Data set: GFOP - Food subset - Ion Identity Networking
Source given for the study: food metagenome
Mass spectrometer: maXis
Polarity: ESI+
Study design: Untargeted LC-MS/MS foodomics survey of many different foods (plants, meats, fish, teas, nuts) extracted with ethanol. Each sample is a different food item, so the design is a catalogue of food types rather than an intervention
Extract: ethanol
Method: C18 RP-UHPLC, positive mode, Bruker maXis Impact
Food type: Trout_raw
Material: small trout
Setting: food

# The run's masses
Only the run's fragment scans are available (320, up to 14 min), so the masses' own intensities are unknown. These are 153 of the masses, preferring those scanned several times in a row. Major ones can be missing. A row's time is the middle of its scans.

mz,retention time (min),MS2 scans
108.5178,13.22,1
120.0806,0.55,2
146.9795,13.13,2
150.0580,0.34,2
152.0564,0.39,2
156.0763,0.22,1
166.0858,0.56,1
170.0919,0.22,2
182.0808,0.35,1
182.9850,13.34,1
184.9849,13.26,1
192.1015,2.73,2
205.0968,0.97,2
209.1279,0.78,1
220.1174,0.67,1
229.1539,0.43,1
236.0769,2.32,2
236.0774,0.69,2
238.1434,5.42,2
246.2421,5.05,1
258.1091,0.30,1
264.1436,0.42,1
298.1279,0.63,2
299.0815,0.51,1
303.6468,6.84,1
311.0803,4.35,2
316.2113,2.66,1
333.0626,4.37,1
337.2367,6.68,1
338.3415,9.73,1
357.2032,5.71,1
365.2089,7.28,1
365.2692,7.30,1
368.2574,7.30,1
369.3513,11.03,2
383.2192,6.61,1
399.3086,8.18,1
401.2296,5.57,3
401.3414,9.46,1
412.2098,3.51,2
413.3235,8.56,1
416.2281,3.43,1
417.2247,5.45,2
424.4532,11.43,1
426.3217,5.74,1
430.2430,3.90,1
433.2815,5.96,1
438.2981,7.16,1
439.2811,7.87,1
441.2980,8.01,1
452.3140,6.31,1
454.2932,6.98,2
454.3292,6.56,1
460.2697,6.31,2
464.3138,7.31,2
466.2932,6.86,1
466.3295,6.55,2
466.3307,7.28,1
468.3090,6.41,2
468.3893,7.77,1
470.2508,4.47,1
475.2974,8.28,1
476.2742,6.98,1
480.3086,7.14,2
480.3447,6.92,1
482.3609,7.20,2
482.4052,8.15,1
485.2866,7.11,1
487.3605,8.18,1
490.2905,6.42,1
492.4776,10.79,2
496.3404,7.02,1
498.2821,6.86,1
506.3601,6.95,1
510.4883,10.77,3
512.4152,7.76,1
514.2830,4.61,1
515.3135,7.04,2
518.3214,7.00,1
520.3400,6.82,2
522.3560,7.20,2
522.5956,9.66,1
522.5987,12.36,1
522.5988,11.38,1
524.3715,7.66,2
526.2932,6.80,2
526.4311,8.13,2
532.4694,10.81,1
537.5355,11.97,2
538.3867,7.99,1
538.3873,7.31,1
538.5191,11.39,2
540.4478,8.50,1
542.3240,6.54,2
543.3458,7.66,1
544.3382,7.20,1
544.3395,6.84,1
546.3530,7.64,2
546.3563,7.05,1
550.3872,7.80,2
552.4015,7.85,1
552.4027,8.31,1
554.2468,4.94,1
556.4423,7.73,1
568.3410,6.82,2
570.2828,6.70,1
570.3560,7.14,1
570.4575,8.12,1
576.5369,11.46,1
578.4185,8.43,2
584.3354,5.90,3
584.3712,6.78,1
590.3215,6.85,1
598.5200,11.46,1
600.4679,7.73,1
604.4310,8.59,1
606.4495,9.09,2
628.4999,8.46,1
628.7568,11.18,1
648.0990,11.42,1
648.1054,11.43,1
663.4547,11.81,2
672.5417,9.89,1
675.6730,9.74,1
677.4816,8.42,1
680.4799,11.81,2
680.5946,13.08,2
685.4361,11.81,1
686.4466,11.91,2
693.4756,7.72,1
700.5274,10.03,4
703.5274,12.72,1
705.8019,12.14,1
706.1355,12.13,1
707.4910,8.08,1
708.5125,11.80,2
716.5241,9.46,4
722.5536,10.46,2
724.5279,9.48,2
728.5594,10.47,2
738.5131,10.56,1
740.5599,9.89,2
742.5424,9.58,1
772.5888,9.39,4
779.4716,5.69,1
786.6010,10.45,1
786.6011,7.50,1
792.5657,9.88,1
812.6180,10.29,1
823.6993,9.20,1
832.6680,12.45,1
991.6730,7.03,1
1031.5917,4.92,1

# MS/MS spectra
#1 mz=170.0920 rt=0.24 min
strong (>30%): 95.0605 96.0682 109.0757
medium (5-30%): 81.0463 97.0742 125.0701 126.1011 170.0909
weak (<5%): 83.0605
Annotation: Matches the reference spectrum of 3-methylhistidine. Formula C7H11N3O2, ion [M+H]+, structure Cn1cncc1CC(N)C(=O)O.

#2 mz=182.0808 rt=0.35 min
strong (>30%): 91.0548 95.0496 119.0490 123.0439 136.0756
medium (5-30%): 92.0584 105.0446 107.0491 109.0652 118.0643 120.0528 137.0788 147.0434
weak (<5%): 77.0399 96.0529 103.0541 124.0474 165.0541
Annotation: Level 2: Tyrosine | C9H11NO3 | [M+H]+ | NC(Cc1ccc(O)cc1)C(=O)O

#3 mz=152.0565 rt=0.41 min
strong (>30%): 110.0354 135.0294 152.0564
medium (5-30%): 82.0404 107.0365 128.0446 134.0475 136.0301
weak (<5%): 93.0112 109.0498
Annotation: [M+H]+ of guanine (C5H5N5O); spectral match. c1nc2nc(N)nc(O)c2[nH]1

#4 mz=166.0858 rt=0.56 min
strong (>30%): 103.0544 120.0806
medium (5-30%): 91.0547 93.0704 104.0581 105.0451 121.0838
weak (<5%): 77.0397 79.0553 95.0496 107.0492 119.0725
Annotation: Putatively Phenylalanine (C9H11NO2, [M+H]+): NC(Cc1ccccc1)C(=O)O

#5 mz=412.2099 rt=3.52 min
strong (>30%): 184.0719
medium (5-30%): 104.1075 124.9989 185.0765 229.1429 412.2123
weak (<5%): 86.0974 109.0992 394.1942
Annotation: A weak lead: LPC 9:1;O, C17H34NO8P, [M+H]+. This scan alone may not settle the call. (p = 0.68)

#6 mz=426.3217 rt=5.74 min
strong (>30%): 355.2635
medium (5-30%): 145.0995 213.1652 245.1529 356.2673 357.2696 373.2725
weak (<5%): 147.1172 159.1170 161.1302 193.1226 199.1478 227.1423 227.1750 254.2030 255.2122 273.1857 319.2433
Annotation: [M+NH4]+ of C24H40O5: cholic acid, CC(CCC(=O)O)C1CCC2C3C(O)CC4CC(O)CCC4(C)C3CC(O)C12C, or an isomer much like it. (p = 0.98).
Candidates for C24H40O5 [M+NH4]+, with the chance of each:
  cholic acid, CC(CCC(=O)O)C1CCC2C3C(O)CC4CC(O)CCC4(C)C3CC(O)C12C, p=0.45
  Muricholic acid, CC(CCC(=O)O)C1CCC2C3C(O)C(O)C4CC(O)CCC4(C)C3CCC12C, p=0.10
  CC(CCC(=O)O)C1C(O)CC2C3C(O)CC4CCCCC4(C)C3CC(O)C21C, p=0.07
  CC(CCC(=O)O)C1CC(O)C2C3CCC4CC(O)CCC4(C)C3C(O)CC12C, p=0.05
  1,3,12-Trihydroxycholan-24-oic acid, CC(CCC(=O)O)C1CCC2C3CCC4CC(O)CC(O)C4(C)C3CC(O)C12C, p=0.04
  none of these, p=0.29

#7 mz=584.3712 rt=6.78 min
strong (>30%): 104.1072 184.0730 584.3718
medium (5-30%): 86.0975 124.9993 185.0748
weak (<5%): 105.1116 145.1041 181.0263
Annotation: [M+H]+ of LPC 23:5, C31H54NO7P (rule-based lipid annotation). Double-bond position and branching are not determined.

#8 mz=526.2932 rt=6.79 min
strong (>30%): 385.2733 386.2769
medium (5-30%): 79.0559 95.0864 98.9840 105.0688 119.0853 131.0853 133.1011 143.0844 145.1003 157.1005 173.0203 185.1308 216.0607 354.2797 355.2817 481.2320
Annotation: [M+H]+ of LPE 22:6, C27H44NO7P (rule-based lipid annotation).

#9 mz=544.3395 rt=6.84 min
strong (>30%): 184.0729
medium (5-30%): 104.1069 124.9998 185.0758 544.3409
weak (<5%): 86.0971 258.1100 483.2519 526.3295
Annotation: Level 3: LPC 20:4 | C28H50NO7P | [M+H]+.

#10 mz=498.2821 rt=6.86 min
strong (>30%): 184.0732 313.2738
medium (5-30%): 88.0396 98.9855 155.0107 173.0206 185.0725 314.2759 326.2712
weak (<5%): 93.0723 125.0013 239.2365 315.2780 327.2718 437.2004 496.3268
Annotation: A weak lead: LPS 16:0, C22H44NO9P, [M+H]+. (p = 0.69)

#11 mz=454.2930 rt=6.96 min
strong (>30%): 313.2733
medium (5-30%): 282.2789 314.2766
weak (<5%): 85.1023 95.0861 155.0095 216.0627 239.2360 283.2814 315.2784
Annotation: Fragments are those of a lysophosphatidylethanolamine. Mass fits LPE 16:0, C21H44NO7P, as [M+H]+. The spectrum gives chain length, not branching or attachment site.

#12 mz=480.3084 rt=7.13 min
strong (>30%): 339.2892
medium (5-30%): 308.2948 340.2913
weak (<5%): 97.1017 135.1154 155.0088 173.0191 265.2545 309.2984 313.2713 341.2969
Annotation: [M+H]+ of LPE 18:1, C23H46NO7P (rule-based lipid annotation).

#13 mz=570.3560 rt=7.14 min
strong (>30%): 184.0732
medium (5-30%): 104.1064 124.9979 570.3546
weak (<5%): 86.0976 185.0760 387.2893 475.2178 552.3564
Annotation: [M+H]+ of LPC 22:5, C30H52NO7P (rule-based lipid annotation).

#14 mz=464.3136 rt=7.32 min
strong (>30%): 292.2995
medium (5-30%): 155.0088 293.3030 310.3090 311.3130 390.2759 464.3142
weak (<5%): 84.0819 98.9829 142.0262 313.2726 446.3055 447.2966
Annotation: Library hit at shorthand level: LPE O-18:2 | C23H46NO6P | [M+H]+.

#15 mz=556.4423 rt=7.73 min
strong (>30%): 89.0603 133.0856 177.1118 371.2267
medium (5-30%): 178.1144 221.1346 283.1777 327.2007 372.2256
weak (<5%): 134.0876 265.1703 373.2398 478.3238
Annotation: Tentatively Octaethylene glycol monododecyl ether, CCCCCCCCCCCCOCCOCCOCCOCCOCCOCCOCCOCCO or a related isomer (C28H58O9, [M+NH4]+). (p = 0.65) Class: Organooxygen compounds.

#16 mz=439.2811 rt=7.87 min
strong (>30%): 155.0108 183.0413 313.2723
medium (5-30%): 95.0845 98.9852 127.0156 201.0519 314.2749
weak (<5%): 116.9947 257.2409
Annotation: Tentatively CCCCCCCCCCCCCCCC(=O)OCC(O)COP(=O)(O)OCC or a related isomer (C21H43O7P, [M+H]+). (p = 0.69)

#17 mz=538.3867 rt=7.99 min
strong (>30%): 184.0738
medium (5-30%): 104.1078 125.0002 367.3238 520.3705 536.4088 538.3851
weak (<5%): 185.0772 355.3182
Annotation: Fragments are those of a lysophosphatidylcholine. Mass fits LPC 19:0, C27H56NO7P, as [M+H]+.

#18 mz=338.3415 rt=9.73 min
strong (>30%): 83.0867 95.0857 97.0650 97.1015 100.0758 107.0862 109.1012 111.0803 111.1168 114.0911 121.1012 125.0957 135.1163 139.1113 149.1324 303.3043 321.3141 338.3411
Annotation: [M+H]+ of FA 22:1 amide, C22H43NO; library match, given at the level the spectrum supports.

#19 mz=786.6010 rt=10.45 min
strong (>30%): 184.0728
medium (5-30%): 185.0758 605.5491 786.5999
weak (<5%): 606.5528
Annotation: Fragments are those of a phosphatidylcholine. Mass fits PC 36:2, C44H84NO8P, as [M+H]+.

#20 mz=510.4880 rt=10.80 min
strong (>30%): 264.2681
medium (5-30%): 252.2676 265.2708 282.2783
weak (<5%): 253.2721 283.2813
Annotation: Cer 18:1;O2/14:0, C32H63NO3, [M+H]+; ceramide by its class-specific fragments.

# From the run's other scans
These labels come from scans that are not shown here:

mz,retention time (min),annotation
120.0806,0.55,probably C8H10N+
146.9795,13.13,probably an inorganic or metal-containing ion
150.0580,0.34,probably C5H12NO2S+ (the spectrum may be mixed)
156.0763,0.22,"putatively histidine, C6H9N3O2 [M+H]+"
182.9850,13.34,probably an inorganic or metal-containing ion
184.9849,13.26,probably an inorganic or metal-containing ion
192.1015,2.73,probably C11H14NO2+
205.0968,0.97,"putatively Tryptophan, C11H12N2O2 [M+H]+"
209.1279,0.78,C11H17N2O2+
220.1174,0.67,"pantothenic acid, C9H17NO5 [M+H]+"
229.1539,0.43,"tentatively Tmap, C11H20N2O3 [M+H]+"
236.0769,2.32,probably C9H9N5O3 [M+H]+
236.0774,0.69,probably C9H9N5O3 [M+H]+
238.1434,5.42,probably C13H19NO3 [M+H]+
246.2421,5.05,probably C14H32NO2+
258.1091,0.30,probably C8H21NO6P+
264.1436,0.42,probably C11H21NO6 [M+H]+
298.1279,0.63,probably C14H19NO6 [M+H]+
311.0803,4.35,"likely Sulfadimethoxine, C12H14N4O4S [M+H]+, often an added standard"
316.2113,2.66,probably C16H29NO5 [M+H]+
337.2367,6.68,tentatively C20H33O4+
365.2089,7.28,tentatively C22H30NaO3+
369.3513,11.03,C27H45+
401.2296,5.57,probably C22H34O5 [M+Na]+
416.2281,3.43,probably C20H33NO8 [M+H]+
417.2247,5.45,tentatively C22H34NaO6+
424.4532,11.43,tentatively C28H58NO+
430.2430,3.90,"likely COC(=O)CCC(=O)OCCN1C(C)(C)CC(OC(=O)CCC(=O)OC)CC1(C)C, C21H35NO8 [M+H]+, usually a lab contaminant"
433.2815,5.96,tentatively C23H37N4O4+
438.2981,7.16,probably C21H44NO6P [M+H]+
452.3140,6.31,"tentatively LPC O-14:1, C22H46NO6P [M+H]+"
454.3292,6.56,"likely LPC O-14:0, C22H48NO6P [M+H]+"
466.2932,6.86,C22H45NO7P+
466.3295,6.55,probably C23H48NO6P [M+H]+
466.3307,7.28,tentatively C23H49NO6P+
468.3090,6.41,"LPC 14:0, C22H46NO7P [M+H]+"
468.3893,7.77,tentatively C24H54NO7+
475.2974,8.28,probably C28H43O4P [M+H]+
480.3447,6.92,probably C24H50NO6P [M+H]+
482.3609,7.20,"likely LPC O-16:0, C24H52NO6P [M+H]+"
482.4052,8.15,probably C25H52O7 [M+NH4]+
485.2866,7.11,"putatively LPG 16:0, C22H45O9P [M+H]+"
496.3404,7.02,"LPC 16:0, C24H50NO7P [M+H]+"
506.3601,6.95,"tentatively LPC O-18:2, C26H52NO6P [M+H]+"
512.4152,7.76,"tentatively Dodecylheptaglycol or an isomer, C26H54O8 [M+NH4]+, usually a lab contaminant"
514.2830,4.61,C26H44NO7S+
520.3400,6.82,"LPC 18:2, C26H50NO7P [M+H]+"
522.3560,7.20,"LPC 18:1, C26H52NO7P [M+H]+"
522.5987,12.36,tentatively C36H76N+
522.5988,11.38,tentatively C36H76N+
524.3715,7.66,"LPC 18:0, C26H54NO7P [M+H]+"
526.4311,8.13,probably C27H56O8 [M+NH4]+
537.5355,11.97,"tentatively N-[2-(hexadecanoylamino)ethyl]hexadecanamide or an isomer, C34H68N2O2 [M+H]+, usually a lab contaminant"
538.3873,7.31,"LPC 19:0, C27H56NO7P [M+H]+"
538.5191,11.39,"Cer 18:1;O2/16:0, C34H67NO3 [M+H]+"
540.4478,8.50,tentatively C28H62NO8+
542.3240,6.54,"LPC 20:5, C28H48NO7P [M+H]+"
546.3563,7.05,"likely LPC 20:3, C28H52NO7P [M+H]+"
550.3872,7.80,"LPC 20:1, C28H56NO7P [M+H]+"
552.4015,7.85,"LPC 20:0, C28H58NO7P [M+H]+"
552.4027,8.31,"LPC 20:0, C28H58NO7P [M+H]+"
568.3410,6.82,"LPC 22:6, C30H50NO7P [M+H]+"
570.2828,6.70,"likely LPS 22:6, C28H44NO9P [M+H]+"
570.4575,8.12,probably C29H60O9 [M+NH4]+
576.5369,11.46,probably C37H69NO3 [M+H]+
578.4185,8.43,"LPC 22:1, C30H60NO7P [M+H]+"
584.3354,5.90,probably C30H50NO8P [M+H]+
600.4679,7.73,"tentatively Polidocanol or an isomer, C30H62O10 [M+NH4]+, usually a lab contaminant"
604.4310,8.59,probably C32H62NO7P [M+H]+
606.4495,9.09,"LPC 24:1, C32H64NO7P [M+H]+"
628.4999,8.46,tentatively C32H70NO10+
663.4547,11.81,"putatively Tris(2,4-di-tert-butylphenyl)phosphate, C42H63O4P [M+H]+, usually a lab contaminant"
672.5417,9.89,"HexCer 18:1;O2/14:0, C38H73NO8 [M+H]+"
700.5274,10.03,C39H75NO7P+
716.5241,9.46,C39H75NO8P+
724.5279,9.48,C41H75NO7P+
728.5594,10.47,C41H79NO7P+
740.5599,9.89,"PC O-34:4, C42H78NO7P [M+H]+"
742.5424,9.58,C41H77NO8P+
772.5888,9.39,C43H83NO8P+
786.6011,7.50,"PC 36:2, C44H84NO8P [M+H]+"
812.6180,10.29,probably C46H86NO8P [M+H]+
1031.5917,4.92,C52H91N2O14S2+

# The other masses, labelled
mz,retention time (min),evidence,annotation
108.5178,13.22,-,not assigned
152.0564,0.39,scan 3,"putatively guanine, C5H5N5O [M+H]+"
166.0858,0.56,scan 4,"putatively Phenylalanine, C9H11NO2 [M+H]+"
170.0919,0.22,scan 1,"putatively 3-methylhistidine, C7H11N3O2 [M+H]+"
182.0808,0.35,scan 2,"putatively Tyrosine, C9H11NO3 [M+H]+"
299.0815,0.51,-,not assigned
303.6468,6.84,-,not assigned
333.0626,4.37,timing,"probably [M+Na]+ of the molecule that gives 311.0803 (likely Sulfadimethoxine), often an added standard"
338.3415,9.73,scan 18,"putatively FA 22:1 amide, C22H43NO [M+H]+, usually a lab contaminant"
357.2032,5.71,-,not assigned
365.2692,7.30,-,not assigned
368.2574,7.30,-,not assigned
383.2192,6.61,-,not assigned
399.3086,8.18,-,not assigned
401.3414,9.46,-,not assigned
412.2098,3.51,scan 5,"tentatively LPC 9:1;O, C17H34NO8P [M+H]+"
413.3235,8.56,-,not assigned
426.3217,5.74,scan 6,"cholic acid or an isomer, C24H40O5 [M+NH4]+"
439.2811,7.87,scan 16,"tentatively CCCCCCCCCCCCCCCC(=O)OCC(O)COP(=O)(O)OCC or an isomer, C21H43O7P [M+H]+"
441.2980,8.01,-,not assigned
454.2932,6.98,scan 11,"LPE 16:0, C21H44NO7P [M+H]+"
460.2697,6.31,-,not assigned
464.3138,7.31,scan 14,"putatively LPE O-18:2, C23H46NO6P [M+H]+"
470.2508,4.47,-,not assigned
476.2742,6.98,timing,probably [M+Na]+ of the molecule that gives 454.2932 (LPE 16:0)
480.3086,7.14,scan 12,"LPE 18:1, C23H46NO7P [M+H]+"
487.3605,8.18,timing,probably [M+Na]+ of the molecule that gives 482.4052 (C25H52O7)
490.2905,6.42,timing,probably [M+Na]+ of the molecule that gives 468.3090 (LPC 14:0)
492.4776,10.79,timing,probably [M+H-H2O]+ of the molecule that gives 510.4883 (Cer 18:1;O2/14:0)
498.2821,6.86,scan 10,"tentatively LPS 16:0, C22H44NO9P [M+H]+"
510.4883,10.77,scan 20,"Cer 18:1;O2/14:0, C32H63NO3 [M+H]+"
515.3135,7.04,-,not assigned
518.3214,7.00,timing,probably [M+Na]+ of the molecule that gives 496.3404 (LPC 16:0)
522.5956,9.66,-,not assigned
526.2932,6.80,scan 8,"LPE 22:6, C27H44NO7P [M+H]+"
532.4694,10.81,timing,probably [M+Na]+ of the molecule that gives 510.4883 (Cer 18:1;O2/14:0)
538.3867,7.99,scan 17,"LPC 19:0, C27H56NO7P [M+H]+"
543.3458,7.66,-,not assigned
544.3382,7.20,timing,probably [M+Na]+ of the molecule that gives 522.3560 (LPC 18:1)
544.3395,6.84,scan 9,"LPC 20:4, C28H50NO7P [M+H]+"
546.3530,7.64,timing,probably [M+Na]+ of the molecule that gives 524.3715 (LPC 18:0)
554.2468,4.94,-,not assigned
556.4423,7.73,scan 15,"tentatively Octaethylene glycol monododecyl ether or an isomer, C28H58O9 [M+NH4]+, usually a lab contaminant"
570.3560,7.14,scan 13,"LPC 22:5, C30H52NO7P [M+H]+"
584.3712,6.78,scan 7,"LPC 23:5, C31H54NO7P [M+H]+"
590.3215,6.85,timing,probably [M+Na]+ of the molecule that gives 568.3410 (LPC 22:6)
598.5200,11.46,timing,probably [M+Na]+ of the molecule that gives 576.5369 (C37H69NO3)
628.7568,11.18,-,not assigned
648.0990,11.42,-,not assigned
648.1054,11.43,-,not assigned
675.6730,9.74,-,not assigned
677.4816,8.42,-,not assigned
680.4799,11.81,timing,"probably [M+NH4]+ of the molecule that gives 663.4547 (putatively Tris(2,4-di-tert-butylphenyl)phosphate), usually a lab contaminant"
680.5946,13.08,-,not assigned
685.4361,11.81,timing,"probably [M+Na]+ of the molecule that gives 663.4547 (putatively Tris(2,4-di-tert-butylphenyl)phosphate), usually a lab contaminant"
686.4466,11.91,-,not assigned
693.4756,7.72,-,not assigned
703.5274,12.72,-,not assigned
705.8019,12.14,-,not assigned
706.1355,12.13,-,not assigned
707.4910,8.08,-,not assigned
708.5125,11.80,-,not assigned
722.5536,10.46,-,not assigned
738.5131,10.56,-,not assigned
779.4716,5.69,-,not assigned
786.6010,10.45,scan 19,"PC 36:2, C44H84NO8P [M+H]+"
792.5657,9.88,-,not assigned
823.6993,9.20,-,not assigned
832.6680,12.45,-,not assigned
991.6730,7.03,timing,probably [2M+H]+ of the molecule that gives 496.3404 (LPC 16:0)

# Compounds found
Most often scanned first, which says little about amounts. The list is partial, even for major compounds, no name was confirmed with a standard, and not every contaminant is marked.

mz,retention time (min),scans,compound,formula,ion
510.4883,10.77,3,Cer 18:1;O2/14:0,C32H63NO3,[M+H]+
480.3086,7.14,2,LPE 18:1,C23H46NO7P,[M+H]+
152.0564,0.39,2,putatively guanine,C5H5N5O,[M+H]+
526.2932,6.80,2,LPE 22:6,C27H44NO7P,[M+H]+
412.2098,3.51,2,tentatively LPC 9:1;O,C17H34NO8P,[M+H]+
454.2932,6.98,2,LPE 16:0,C21H44NO7P,[M+H]+
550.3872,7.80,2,LPC 20:1,C28H56NO7P,[M+H]+
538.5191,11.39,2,Cer 18:1;O2/16:0,C34H67NO3,[M+H]+
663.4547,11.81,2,"putatively Tris(2,4-di-tert-butylphenyl)phosphate, usually a lab contaminant",C42H63O4P,[M+H]+
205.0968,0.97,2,putatively Tryptophan,C11H12N2O2,[M+H]+
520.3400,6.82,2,LPC 18:2,C26H50NO7P,[M+H]+
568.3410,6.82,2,LPC 22:6,C30H50NO7P,[M+H]+
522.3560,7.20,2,LPC 18:1,C26H52NO7P,[M+H]+
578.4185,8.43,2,LPC 22:1,C30H60NO7P,[M+H]+
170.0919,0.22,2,putatively 3-methylhistidine,C7H11N3O2,[M+H]+
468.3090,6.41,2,LPC 14:0,C22H46NO7P,[M+H]+
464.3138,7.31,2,putatively LPE O-18:2,C23H46NO6P,[M+H]+
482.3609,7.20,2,likely LPC O-16:0,C24H52NO6P,[M+H]+
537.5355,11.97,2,"tentatively N-[2-(hexadecanoylamino)ethyl]hexadecanamide or an isomer, usually a lab contaminant",C34H68N2O2,[M+H]+
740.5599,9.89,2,PC O-34:4,C42H78NO7P,[M+H]+
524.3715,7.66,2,LPC 18:0,C26H54NO7P,[M+H]+
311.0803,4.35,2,"likely Sulfadimethoxine, often an added standard",C12H14N4O4S,[M+H]+
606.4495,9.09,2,LPC 24:1,C32H64NO7P,[M+H]+
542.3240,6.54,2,LPC 20:5,C28H48NO7P,[M+H]+
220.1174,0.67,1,pantothenic acid,C9H17NO5,[M+H]+
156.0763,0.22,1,putatively histidine,C6H9N3O2,[M+H]+
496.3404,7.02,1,LPC 16:0,C24H50NO7P,[M+H]+
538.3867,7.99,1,LPC 19:0,C27H56NO7P,[M+H]+
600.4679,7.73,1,"tentatively Polidocanol or an isomer, usually a lab contaminant",C30H62O10,[M+NH4]+
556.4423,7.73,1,"tentatively Octaethylene glycol monododecyl ether or an isomer, usually a lab contaminant",C28H58O9,[M+NH4]+
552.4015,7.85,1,LPC 20:0,C28H58NO7P,[M+H]+
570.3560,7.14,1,LPC 22:5,C30H52NO7P,[M+H]+
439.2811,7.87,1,tentatively CCCCCCCCCCCCCCCC(=O)OCC(O)COP(=O)(O)OCC or an isomer,C21H43O7P,[M+H]+
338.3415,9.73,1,"putatively FA 22:1 amide, usually a lab contaminant",C22H43NO,[M+H]+
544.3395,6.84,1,LPC 20:4,C28H50NO7P,[M+H]+
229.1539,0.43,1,tentatively Tmap,C11H20N2O3,[M+H]+
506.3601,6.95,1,tentatively LPC O-18:2,C26H52NO6P,[M+H]+
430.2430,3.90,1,"likely COC(=O)CCC(=O)OCCN1C(C)(C)CC(OC(=O)CCC(=O)OC)CC1(C)C, usually a lab contaminant",C21H35NO8,[M+H]+
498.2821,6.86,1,tentatively LPS 16:0,C22H44NO9P,[M+H]+
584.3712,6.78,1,LPC 23:5,C31H54NO7P,[M+H]+
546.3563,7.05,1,likely LPC 20:3,C28H52NO7P,[M+H]+
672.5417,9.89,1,HexCer 18:1;O2/14:0,C38H73NO8,[M+H]+
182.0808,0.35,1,putatively Tyrosine,C9H11NO3,[M+H]+
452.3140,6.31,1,tentatively LPC O-14:1,C22H46NO6P,[M+H]+
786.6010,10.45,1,PC 36:2,C44H84NO8P,[M+H]+
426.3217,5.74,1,cholic acid or an isomer,C24H40O5,[M+NH4]+
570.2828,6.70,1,likely LPS 22:6,C28H44NO9P,[M+H]+
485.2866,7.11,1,putatively LPG 16:0,C22H45O9P,[M+H]+
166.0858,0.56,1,putatively Phenylalanine,C9H11NO2,[M+H]+
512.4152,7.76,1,"tentatively Dodecylheptaglycol or an isomer, usually a lab contaminant",C26H54O8,[M+NH4]+
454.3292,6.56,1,likely LPC O-14:0,C22H48NO6P,[M+H]+